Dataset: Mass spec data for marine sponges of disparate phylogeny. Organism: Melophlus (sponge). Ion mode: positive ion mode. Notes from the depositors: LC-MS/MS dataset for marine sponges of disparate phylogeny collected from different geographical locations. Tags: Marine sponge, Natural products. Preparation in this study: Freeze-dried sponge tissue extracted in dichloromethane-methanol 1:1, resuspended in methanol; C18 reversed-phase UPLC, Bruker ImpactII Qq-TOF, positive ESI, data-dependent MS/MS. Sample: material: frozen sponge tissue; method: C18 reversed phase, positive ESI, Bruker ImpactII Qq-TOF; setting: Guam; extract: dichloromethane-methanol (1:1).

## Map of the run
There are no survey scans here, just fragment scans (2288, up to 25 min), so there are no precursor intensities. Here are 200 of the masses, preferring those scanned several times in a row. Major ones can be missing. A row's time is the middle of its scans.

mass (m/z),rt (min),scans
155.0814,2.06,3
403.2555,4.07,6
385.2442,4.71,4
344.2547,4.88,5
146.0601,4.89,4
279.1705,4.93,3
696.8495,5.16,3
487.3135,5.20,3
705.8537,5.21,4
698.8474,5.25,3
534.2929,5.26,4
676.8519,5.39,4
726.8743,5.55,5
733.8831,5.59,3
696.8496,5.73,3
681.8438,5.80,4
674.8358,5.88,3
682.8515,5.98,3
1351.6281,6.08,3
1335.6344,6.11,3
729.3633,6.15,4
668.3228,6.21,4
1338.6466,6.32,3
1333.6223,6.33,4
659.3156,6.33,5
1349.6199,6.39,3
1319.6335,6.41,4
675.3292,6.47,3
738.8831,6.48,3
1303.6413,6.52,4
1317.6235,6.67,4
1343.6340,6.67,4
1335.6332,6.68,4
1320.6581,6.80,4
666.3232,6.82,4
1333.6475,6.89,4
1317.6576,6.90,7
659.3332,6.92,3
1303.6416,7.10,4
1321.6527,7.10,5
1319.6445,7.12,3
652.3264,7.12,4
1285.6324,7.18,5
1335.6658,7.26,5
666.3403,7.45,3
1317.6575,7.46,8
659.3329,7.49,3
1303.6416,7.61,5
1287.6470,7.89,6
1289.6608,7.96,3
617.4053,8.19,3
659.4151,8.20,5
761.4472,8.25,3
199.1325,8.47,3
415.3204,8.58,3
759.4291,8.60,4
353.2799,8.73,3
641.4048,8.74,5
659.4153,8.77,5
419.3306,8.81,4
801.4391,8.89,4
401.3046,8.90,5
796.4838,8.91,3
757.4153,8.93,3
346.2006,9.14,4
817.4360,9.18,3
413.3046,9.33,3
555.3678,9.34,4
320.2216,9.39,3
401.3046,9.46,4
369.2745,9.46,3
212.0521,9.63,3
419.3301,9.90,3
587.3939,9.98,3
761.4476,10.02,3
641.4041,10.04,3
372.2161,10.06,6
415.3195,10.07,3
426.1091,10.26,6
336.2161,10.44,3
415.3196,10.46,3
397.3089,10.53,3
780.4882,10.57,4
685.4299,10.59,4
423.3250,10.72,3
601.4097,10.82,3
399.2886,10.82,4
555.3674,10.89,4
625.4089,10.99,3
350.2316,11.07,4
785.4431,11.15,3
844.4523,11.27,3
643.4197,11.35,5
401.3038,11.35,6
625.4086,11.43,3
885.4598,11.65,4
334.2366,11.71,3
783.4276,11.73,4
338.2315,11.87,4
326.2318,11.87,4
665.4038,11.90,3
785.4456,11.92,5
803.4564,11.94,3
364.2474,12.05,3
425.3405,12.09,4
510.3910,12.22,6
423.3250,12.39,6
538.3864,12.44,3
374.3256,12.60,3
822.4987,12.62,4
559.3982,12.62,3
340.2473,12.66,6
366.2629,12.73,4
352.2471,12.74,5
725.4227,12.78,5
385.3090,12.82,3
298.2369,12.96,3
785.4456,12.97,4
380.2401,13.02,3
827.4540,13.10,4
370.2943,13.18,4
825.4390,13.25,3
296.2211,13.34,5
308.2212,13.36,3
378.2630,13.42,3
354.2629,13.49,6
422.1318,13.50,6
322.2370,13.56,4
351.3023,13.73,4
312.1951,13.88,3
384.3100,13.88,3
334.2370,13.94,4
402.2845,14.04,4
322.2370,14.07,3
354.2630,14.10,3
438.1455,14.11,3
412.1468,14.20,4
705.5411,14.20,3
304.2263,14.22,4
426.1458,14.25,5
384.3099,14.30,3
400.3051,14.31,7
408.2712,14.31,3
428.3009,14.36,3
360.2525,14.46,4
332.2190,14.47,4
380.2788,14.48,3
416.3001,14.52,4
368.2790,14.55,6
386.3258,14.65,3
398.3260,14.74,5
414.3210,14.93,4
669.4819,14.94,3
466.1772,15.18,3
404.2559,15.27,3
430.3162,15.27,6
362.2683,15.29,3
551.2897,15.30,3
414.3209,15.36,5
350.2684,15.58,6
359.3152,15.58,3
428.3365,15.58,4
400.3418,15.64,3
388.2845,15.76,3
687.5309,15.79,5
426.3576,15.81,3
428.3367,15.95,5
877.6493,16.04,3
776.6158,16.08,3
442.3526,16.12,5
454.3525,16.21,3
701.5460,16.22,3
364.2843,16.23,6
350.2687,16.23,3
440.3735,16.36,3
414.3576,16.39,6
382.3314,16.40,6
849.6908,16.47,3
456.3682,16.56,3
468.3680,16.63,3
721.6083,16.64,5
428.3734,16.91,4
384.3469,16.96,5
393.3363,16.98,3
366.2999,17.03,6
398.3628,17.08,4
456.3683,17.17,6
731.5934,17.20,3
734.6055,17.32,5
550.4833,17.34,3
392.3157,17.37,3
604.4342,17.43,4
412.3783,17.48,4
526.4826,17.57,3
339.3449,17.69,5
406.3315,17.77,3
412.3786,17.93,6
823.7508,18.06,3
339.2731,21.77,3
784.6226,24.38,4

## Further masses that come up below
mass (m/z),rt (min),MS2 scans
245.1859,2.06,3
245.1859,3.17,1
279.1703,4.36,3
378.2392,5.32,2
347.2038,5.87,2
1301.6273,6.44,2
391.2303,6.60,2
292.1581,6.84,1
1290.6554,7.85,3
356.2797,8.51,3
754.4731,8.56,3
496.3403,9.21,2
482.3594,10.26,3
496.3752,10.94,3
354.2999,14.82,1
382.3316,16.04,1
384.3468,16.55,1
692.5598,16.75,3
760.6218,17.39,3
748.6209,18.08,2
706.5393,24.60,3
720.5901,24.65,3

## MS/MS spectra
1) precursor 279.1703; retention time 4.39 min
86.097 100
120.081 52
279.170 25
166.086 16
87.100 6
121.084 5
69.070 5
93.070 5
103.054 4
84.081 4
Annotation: H-Leu-Phe-OH, C15H22N2O3, [M+H]+, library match (level 2). SMILES C(=O)(NC(Cc1ccccc1)C(=O)O)C(N)CC(C)C Stereochemistry is not determined. (Carboxylic acids and derivatives).
Peaks: 279.170 precursor; 166.086 C9H12NO2+ (C6H11NO lost); 120.081 C8H10N+ (C7H13NO3 lost); 93.070 C7H9+ (C8H14N2O3 lost); 86.097 C5H12N+ (C10H11NO3 lost); 84.081 C5H10N+ (C10H13NO3 lost); 69.070 C5H9+

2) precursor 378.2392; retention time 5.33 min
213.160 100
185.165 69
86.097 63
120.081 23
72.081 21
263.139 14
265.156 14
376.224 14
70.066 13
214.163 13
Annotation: [M+H]+ of C20H31N3O4; a weak lead is Leu-Val-Phe, CC(C)CC(N)C(=O)NC(C(=O)NC(Cc1ccccc1)C(=O)O)C(C)C or something close to it. Class: Polypeptides.
Ranked candidates for C20H31N3O4 [M+H]+: Leu-Val-Phe, CC(C)CC(N)C(=O)NC(C(=O)NC(Cc1ccccc1)C(=O)O)C(C)C (18%); Ile-Val-Phe, CCC(C)C(N)C(=O)NC(C(=O)NC(Cc1ccccc1)C(=O)O)C(C)C (9%); Val-Ile-Phe, CCC(C)C(NC(=O)C(N)C(C)C)C(=O)NC(Cc1ccccc1)C(=O)O (3%); none of these (70%)
Peaks: 265.156 C14H21N2O3+ (C6H11NO lost); 263.139 C14H19N2O3+ (C6H13NO lost); 213.160 C11H21N2O2+ (C9H11NO2 lost); 185.165 C10H21N2O+ (C10H11NO3 lost); 120.081 C8H10N+; 86.097 C5H12N+; 72.081 C4H10N+; 70.066 C4H8N+

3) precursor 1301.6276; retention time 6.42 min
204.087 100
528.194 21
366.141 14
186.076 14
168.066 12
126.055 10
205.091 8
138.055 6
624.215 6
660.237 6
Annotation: [M+H-H2O]+ of C62H98N2O28; a weak lead is Sarasinoside L, CC(=O)NC1C(OC2COC(OC3CCC4(C)C(CCC5=C6C(=O)CC(C(C)CC(=O)C=C(C)C)C6(C)CCC54O)C3(C)C)C(OC3OC(COC4OC(CO)C(O)C(O)C4OC4OC(CO)C(O)C(O)C4O)C(O)C(O)C3NC(C)=O)C2O)OC(CO)C(O)C1O or something close to it.
Peaks: 366.141 C14H24NO10+; 204.087 C8H14NO5+; 186.076 C8H12NO4+; 168.066 C8H10NO3+; 138.055 C7H8NO2+; 126.055 C6H8NO2+

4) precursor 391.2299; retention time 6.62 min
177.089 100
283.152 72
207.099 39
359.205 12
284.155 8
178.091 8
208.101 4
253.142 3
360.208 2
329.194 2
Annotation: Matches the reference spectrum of Hexa(methoxymethyl)melamine. Formula C15H30N6O6, ion [M+H]+, structure COCN(COC)c1nc(N(COC)COC)nc(N(COC)COC)n1. Isomers are not excluded.
Peaks: 359.205 C14H27N6O5+ (CH4O lost); 329.194 C13H25N6O4+ (C2H6O2 lost); 283.152 C13H21N3O4+•; 207.099 C8H11N6O+; 177.089 C7H9N6+

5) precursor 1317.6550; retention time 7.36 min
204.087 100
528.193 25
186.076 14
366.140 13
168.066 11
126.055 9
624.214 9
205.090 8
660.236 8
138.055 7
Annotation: Likely Sarasinoside H2/I2, COC1CC(C(C)CC(=O)C=C(C)C)C2(C)CCC3(O)C(=C12)CCC1C(C)(C)C(OC2OCC(OC4OC(CO)C(O)C(O)C4NC(C)=O)C(O)C2OC2OC(COC4OC(CO)C(O)C(O)C4OC4OC(CO)C(O)C(O)C4O)C(O)C(O)C2NC(C)=O)CCC13C or a close isomer (C63H102N2O28, [M+H-H2O]+). Class: Steroids and steroid derivatives.
Ranked candidates for C63H102N2O28 [M+H-H2O]+: Sarasinoside H2/I2, COC1CC(C(C)CC(=O)C=C(C)C)C2(C)CCC3(O)C(=C12)CCC1C(C)(C)C(OC2OCC(OC4OC(CO)C(O)C(O)C4NC(C)=O)C(O)C2OC2OC(COC4OC(CO)C(O)C(O)C4OC4OC(CO)C(O)C(O)C4O)C(O)C(O)C2NC(C)=O)CCC13C (11%); none of these (89%)
Peaks: 366.140 C14H24NO10+; 204.087 C8H14NO5+; 186.076 C8H12NO4+; 168.066 C8H10NO3+; 138.055 C7H8NO2+; 126.055 C6H8NO2+

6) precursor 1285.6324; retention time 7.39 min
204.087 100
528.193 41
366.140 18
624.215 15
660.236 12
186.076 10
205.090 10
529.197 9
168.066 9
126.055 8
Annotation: [M+H-H2O]+ of C62H98N2O27; a weak lead is Sarasinoside M, CC(=O)NC1C(OC2COC(OC3CCC4(C)C5=CCC6(C)C(=C(CCC4C3(C)C)O5)CCC6C(C)CC(=O)C=C(C)C)C(OC3OC(COC4OC(CO)C(O)C(O)C4OC4OC(CO)C(O)C(O)C4O)C(O)C(O)C3NC(C)=O)C2O)OC(CO)C(O)C1O or something close to it.
Peaks: 366.140 C14H24NO10+; 204.087 C8H14NO5+; 186.076 C8H12NO4+; 168.066 C8H10NO3+; 126.055 C6H8NO2+

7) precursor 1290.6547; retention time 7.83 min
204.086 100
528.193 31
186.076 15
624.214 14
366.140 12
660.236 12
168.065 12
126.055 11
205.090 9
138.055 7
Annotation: [M+NH4]+ of C61H96N2O26; a weak lead is Sarasinoside M2, CC(=O)NC1C(OC2COC(OC3CCC4(C)C5=CCC6(C)C(=C(CCC4C3(C)C)O5)CCC6C(C)CC(=O)C=C(C)C)C(OC3OC(COC4OCC(O)C(O)C4OC4OC(CO)C(O)C(O)C4O)C(O)C(O)C3NC(C)=O)C2O)OC(CO)C(O)C1O or something close to it.
Peaks: 366.140 C14H24NO10+; 204.086 C8H14NO5+; 186.076 C8H12NO4+; 168.065 C8H10NO3+; 138.055 C7H8NO2+; 126.055 C6H8NO2+

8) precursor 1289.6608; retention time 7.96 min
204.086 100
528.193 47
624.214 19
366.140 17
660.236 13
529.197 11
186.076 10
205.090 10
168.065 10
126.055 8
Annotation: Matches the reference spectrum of Sarasinoside A1. Formula C62H100N2O26, ion [M+H]+, structure CC(=O)NC1C(OC2COC(OC3CCC4(C)C5=C(CCC4C3(C)C)C3CCC(C(C)CC(=O)C=C(C)C)C3(C)CC5)C(OC3OC(COC4OC(CO)C(O)C(O)C4OC4OC(CO)C(O)C(O)C4O)C(O)C(O)C3NC(C)=O)C2O)OC(CO)C(O)C1O. Isomers are not excluded. Class: Prenol lipids.
Peaks: 366.140 C14H24NO10+; 204.086 C8H14NO5+; 186.076 C8H12NO4+; 168.065 C8H10NO3+; 126.055 C6H8NO2+

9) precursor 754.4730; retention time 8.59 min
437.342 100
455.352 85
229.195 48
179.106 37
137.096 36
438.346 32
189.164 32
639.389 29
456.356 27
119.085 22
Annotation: [M+NH4]+ of C40H64O12; a weak lead is CC(=O)OC(C=C(C)C(O)CC1C(C)=CCC(=O)C1(C)C)CC=C(C)CCC1C(C)(OC(C)=O)CCC(OC2OC(CO)C(O)C(O)C2O)C1(C)C or something close to it. Class: Prenol lipids.
Ranked candidates for C40H64O12 [M+NH4]+: CC(=O)OC(C=C(C)C(O)CC1C(C)=CCC(=O)C1(C)C)CC=C(C)CCC1C(C)(OC(C)=O)CCC(OC2OC(CO)C(O)C(O)C2O)C1(C)C (19%); pouoside B, CC(=O)OC(CC1C(C)=CCC(=O)C1(C)C)C(C)=CC(O)CC=C(C)CCC1C(C)(OC(C)=O)CCC(OC2OC(CO)C(O)C(O)C2O)C1(C)C (6%); none of these (75%)
Peaks: 639.389 C38H55O8+; 455.352 C30H47O3+; 437.342 C30H45O2+; 229.195 C17H25+; 189.164 C14H21+; 179.106 C11H15O2+; 137.096 C9H13O+; 119.085 C9H11+

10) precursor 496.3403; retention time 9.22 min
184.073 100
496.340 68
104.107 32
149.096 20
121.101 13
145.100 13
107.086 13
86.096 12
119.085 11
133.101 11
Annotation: Lipid: LPC 16:0 (C24H50NO7P, [M+H]+). The spectrum gives chain length, not branching or attachment site.
Peaks: 496.340 precursor; 184.073 C5H15NO4P+; 149.096 C10H13O+; 145.100 C11H13+; 133.101 C10H13+; 121.101 C9H13+; 119.085 C9H11+; 107.086 C8H11+; 104.107 C5H14NO+; 86.096 C5H12N+

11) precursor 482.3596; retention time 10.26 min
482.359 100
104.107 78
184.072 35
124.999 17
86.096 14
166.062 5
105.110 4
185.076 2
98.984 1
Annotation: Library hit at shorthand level: LPC O-16:0 | C24H52NO6P | [M+H]+.
Peaks: 482.359 precursor; 184.072 C5H15NO4P+; 166.062 C5H13NO3P+; 124.999 C2H6O4P+; 104.107 C5H14NO+; 98.984 H4O4P+; 86.096 C5H12N+

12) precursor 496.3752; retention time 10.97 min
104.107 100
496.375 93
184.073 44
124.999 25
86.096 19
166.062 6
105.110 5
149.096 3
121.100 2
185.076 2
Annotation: Probably LPC O-17:0, C25H54NO6P, as [M+H]+.
Peaks: 496.375 precursor; 184.073 C5H15NO4P+; 166.062 C5H13NO3P+; 124.999 C2H6O4P+; 104.107 C5H14NO+; 86.096 C5H12N+

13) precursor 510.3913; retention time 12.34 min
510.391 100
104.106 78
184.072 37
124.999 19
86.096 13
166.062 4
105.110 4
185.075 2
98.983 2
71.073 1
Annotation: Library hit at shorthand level: LPC O-18:0 | C26H56NO6P | [M+H]+. The spectrum gives chain length, not branching or attachment site. Belongs to ether lysophosphatidylcholine.
Peaks: 510.391 precursor; 184.072 C5H15NO4P+; 166.062 C5H13NO3P+; 124.999 C2H6O4P+; 104.106 C5H14NO+; 98.983 H4O4P+; 86.096 C5H12N+

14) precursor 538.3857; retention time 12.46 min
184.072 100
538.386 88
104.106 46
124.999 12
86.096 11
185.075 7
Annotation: Lipid: LPC 19:0 (C27H56NO7P, [M+H]+). Branching and the place of the chain on the backbone are not determined.
Peaks: 538.386 precursor; 184.072 C5H15NO4P+; 124.999 C2H6O4P+; 104.106 C5H14NO+; 86.096 C5H12N+

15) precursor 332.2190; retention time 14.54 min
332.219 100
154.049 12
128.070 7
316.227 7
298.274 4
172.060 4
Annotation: Likely CCCCCCCCCCCC(=O)c1c(O)c(C)n(C)c1O or a close isomer (C18H31NO3, [M+Na]+). Class: Organooxygen compounds. This ion alone may not settle the call.
Peaks: 332.219 precursor; 154.049 C7H8NO3+ (C11H23Na lost); 128.070 C6H10NO2+

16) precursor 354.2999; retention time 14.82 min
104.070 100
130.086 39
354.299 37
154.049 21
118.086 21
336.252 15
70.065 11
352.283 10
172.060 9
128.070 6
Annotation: A weak lead: FA 18:1 amide of alanine, C21H39NO3, [M+H]+.
Peaks: 354.299 precursor; 130.086 C6H12NO2+; 128.070 C6H10NO2+; 118.086 C5H12NO2+; 104.070 C4H10NO2+; 70.065 C4H8N+

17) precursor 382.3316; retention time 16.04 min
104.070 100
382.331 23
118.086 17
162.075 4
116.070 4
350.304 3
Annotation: A weak lead: FA 20:1 amide of alanine, C23H43NO3, [M+H]+.
Peaks: 382.331 precursor; 118.086 C5H12NO2+; 104.070 C4H10NO2+

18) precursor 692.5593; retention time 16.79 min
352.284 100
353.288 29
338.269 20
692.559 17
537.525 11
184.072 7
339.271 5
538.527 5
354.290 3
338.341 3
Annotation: A weak lead: PC O-30:0, C38H78NO7P, [M+H]+. A better scan would help confirm this.
Peaks: 692.559 precursor; 537.525 C35H69O3+ (C3H10NO4P lost); 352.284 C21H38NO3+; 338.269 C20H36NO3+; 184.072 C5H15NO4P+

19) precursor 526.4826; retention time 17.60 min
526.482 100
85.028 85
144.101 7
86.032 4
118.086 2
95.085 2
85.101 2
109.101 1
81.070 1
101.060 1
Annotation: Level 3: CAR 25:0 | C32H63NO4 | [M+H]+. The spectrum gives chain length, not branching or attachment site.
Peaks: 526.482 precursor; 144.101 C7H14NO2+; 85.028 C4H5O2+

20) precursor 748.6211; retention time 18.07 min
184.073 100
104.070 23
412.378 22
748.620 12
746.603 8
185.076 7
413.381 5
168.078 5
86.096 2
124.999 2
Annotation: [M+H]+ of PC O-34:0, C42H86NO7P (rule-based lipid annotation).
Peaks: 748.620 precursor; 412.378 C25H50NO3+; 184.073 C5H15NO4P+; 168.078 C5H15NO3P+; 104.070 C4H10NO2+

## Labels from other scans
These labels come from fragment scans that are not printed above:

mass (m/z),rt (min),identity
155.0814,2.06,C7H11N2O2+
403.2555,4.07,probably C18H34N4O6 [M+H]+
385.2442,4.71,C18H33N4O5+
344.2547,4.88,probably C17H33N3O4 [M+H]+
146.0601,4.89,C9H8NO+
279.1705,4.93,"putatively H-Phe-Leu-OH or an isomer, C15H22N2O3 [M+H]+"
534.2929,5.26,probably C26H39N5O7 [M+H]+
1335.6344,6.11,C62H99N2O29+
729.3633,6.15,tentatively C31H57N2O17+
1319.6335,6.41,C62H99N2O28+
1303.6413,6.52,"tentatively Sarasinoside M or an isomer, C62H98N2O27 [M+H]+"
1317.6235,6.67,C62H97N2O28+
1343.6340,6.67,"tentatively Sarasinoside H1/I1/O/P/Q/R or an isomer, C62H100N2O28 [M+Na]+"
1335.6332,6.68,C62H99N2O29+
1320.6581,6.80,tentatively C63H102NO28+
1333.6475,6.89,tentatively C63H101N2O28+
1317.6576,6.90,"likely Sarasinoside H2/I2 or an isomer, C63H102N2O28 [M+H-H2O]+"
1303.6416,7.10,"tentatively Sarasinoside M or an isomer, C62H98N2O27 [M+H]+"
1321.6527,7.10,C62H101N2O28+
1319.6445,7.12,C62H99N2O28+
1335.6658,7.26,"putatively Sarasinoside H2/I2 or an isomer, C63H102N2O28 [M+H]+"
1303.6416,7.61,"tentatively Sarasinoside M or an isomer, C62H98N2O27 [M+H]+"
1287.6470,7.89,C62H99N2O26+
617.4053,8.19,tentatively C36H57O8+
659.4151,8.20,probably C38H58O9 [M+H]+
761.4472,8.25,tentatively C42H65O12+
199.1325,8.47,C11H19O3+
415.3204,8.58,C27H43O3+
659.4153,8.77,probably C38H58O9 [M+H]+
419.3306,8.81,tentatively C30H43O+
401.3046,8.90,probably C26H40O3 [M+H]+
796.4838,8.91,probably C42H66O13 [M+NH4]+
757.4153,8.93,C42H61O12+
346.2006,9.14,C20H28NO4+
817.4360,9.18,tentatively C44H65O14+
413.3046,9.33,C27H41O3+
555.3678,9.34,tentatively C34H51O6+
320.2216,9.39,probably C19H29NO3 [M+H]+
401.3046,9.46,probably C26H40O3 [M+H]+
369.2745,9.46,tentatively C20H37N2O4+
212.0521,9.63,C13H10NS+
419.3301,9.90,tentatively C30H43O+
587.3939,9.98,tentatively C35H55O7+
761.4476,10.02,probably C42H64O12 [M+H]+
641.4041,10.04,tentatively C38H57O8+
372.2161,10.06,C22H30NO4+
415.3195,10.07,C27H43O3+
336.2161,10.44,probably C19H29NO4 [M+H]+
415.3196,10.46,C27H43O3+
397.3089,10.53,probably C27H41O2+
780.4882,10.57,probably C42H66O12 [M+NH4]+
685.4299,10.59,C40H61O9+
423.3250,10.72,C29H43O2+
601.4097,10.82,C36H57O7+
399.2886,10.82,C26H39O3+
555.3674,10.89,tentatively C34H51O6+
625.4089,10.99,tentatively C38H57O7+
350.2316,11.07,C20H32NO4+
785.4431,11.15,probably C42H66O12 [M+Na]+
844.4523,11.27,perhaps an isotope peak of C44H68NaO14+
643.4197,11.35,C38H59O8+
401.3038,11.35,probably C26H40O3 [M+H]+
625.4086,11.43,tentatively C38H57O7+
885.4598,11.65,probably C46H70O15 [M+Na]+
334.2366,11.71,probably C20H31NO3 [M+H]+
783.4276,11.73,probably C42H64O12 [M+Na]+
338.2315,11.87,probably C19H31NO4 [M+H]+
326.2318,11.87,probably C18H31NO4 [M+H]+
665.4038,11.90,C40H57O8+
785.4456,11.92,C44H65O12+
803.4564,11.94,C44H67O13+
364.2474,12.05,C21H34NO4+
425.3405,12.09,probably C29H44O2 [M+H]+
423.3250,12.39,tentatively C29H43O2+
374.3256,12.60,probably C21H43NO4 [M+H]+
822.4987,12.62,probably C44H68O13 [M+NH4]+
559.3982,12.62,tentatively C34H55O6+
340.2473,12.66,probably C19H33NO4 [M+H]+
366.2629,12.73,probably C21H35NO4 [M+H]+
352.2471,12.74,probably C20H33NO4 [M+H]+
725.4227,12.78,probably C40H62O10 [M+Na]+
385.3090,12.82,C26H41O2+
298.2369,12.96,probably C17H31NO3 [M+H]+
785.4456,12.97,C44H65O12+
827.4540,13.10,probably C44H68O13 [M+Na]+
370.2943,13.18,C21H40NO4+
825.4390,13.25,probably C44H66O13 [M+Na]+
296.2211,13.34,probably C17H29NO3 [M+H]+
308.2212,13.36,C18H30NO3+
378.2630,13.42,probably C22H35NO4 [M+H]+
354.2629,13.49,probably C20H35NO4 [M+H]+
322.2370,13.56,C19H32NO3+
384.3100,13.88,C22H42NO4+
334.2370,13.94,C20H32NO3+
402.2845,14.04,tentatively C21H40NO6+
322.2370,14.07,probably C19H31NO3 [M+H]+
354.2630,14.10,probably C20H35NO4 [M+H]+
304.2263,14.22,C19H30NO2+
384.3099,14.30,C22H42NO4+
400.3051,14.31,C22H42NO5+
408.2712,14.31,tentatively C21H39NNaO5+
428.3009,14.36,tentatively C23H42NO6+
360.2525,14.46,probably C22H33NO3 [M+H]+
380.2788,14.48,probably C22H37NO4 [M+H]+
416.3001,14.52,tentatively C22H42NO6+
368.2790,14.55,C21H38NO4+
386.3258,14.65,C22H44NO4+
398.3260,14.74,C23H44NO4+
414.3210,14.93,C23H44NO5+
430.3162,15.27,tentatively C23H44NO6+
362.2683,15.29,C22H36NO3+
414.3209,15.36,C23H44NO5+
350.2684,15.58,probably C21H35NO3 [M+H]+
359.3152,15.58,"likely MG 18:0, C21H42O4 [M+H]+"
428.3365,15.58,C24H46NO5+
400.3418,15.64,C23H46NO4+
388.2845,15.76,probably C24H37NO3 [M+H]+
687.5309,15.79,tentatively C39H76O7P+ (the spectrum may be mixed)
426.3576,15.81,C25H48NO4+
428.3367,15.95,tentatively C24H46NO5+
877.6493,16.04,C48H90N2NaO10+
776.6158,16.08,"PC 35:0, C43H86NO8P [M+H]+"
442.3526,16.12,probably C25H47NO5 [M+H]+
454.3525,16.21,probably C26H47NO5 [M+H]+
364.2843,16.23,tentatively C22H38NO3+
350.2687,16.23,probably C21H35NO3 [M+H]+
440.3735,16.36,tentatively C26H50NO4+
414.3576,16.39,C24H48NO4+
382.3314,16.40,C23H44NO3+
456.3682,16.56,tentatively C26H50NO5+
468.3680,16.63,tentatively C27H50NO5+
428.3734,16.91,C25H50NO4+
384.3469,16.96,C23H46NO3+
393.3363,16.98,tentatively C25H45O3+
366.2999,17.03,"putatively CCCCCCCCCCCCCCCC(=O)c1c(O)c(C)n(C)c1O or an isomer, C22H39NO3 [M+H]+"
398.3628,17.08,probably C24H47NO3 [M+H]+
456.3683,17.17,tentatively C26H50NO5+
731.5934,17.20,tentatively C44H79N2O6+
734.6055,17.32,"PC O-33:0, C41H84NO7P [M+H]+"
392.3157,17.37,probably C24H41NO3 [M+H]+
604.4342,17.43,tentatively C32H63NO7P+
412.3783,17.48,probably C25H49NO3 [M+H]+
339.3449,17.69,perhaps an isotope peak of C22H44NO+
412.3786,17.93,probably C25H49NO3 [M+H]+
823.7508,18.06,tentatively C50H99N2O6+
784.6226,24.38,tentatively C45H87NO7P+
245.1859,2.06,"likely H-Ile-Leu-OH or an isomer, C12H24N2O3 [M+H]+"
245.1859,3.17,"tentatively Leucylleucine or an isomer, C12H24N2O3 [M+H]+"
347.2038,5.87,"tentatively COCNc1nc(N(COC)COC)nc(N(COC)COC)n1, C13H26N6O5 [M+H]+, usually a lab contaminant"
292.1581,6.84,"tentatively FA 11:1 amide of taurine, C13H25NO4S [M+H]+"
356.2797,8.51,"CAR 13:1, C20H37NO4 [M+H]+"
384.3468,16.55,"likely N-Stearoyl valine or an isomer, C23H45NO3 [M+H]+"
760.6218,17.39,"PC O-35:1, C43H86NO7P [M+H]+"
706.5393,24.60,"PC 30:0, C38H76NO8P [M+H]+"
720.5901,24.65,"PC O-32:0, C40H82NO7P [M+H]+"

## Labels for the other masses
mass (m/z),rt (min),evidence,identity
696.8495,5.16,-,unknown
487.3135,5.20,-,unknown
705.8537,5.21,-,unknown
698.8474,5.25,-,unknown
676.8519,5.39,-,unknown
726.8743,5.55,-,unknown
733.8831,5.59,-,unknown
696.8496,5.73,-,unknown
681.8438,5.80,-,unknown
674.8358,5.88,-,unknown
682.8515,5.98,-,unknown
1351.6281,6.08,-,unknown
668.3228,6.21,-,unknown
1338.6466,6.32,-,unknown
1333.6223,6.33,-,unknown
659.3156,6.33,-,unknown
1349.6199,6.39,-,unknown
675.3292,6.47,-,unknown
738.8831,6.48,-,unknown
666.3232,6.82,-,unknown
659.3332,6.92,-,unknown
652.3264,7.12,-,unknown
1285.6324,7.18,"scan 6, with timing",probably [M+H-H2O]+ of the molecule that gives 1303.6416 (tentatively Sarasinoside M or an isomer)
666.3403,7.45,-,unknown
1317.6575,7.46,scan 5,"likely Sarasinoside H2/I2 or an isomer, C63H102N2O28 [M+H-H2O]+"
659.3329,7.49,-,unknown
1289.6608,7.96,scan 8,"putatively Sarasinoside A1 or an isomer, C62H100N2O26 [M+H]+"
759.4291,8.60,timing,probably [M+Na]+ of the molecule that gives 754.4731 (C40H64O12)
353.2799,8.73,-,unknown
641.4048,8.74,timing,probably [M+H-H2O]+ of the molecule that gives 659.4153 (C38H58O9)
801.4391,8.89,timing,probably [M+Na]+ of the molecule that gives 796.4838 (C42H66O13)
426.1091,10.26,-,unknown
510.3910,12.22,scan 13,"putatively LPC O-18:0, C26H56NO6P [M+H]+"
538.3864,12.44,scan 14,"LPC 19:0, C27H56NO7P [M+H]+"
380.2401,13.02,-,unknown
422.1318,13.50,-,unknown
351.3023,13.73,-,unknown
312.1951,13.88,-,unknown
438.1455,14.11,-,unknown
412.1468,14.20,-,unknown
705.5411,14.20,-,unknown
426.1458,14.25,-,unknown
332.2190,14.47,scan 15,"likely CCCCCCCCCCCC(=O)c1c(O)c(C)n(C)c1O or an isomer, C18H31NO3 [M+Na]+"
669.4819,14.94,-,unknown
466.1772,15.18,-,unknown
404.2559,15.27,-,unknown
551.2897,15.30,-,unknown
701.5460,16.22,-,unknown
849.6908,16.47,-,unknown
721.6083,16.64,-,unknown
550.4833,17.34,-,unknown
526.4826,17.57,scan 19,"CAR 25:0, C32H63NO4 [M+H]+"
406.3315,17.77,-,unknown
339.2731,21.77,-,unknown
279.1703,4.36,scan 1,"putatively H-Leu-Phe-OH or an isomer, C15H22N2O3 [M+H]+"
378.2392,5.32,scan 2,"tentatively Leu-Val-Phe or an isomer, C20H31N3O4 [M+H]+"
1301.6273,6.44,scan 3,"tentatively Sarasinoside L or an isomer, C62H98N2O28 [M+H-H2O]+"
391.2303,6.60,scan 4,"putatively Hexa(methoxymethyl)melamine, C15H30N6O6 [M+H]+, usually a lab contaminant"
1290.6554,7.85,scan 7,"tentatively Sarasinoside M2 or an isomer, C61H96N2O26 [M+NH4]+"
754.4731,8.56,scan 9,"tentatively CC(=O)OC(C=C(C)C(O)CC1C(C)=CCC(=O)C1(C)C)CC=C(C)CCC1C(C)(OC(C)=O)CCC(OC2OC(CO)C(O)C(O)C2O)C1(C)C or an isomer, C40H64O12 [M+NH4]+"
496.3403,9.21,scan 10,"LPC 16:0, C24H50NO7P [M+H]+"
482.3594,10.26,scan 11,"putatively LPC O-16:0, C24H52NO6P [M+H]+"
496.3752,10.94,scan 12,"likely LPC O-17:0, C25H54NO6P [M+H]+"
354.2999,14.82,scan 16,"tentatively FA 18:1 amide of alanine, C21H39NO3 [M+H]+"
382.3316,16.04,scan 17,"tentatively FA 20:1 amide of alanine, C23H43NO3 [M+H]+"
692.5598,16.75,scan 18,"tentatively PC O-30:0, C38H78NO7P [M+H]+"
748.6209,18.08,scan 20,"PC O-34:0, C42H86NO7P [M+H]+"

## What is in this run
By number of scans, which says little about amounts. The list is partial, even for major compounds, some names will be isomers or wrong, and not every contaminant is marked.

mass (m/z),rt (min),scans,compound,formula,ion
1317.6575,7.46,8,likely Sarasinoside H2/I2 or an isomer,C63H102N2O28,[M+H-H2O]+
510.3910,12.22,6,putatively LPC O-18:0,C26H56NO6P,[M+H]+
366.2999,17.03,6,putatively CCCCCCCCCCCCCCCC(=O)c1c(O)c(C)n(C)c1O or an isomer,C22H39NO3,[M+H]+
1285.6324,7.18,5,tentatively Sarasinoside M or an isomer,C62H98N2O27,probably [M+H-H2O]+
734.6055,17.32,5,PC O-33:0,C41H84NO7P,[M+H]+
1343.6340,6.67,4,tentatively Sarasinoside H1/I1/O/P/Q/R or an isomer,C62H100N2O28,[M+Na]+
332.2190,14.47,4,likely CCCCCCCCCCCC(=O)c1c(O)c(C)n(C)c1O or an isomer,C18H31NO3,[M+Na]+
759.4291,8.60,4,tentatively CC(=O)OC(C=C(C)C(O)CC1C(C)=CCC(=O)C1(C)C)CC=C(C)CCC1C(C)(OC(C)=O)CCC(OC2OC(CO)C(O)C(O)C2O)C1(C)C or an isomer,C40H64O12,probably [M+Na]+
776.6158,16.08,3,PC 35:0,C43H86NO8P,[M+H]+
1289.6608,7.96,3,putatively Sarasinoside A1 or an isomer,C62H100N2O26,[M+H]+
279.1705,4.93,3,putatively H-Phe-Leu-OH or an isomer,C15H22N2O3,[M+H]+
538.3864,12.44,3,LPC 19:0,C27H56NO7P,[M+H]+
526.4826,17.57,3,CAR 25:0,C32H63NO4,[M+H]+
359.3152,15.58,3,likely MG 18:0,C21H42O4,[M+H]+
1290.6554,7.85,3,tentatively Sarasinoside M2 or an isomer,C61H96N2O26,[M+NH4]+
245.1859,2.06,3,likely H-Ile-Leu-OH or an isomer,C12H24N2O3,[M+H]+
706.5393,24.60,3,PC 30:0,C38H76NO8P,[M+H]+
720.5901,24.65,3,PC O-32:0,C40H82NO7P,[M+H]+
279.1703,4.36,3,putatively H-Leu-Phe-OH or an isomer,C15H22N2O3,[M+H]+
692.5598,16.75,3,tentatively PC O-30:0,C38H78NO7P,[M+H]+
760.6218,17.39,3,PC O-35:1,C43H86NO7P,[M+H]+
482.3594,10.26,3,putatively LPC O-16:0,C24H52NO6P,[M+H]+
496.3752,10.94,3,likely LPC O-17:0,C25H54NO6P,[M+H]+
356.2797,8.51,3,CAR 13:1,C20H37NO4,[M+H]+
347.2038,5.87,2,"tentatively COCNc1nc(N(COC)COC)nc(N(COC)COC)n1, usually a lab contaminant",C13H26N6O5,[M+H]+
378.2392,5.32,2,tentatively Leu-Val-Phe or an isomer,C20H31N3O4,[M+H]+
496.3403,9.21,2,LPC 16:0,C24H50NO7P,[M+H]+
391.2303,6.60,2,"putatively Hexa(methoxymethyl)melamine, usually a lab contaminant",C15H30N6O6,[M+H]+
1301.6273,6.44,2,tentatively Sarasinoside L or an isomer,C62H98N2O28,[M+H-H2O]+
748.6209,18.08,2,PC O-34:0,C42H86NO7P,[M+H]+
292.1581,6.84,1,tentatively FA 11:1 amide of taurine,C13H25NO4S,[M+H]+
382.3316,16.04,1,tentatively FA 20:1 amide of alanine,C23H43NO3,[M+H]+
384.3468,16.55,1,likely N-Stearoyl valine or an isomer,C23H45NO3,[M+H]+
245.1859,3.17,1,tentatively Leucylleucine or an isomer,C12H24N2O3,[M+H]+
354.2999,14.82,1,tentatively FA 18:1 amide of alanine,C21H39NO3,[M+H]+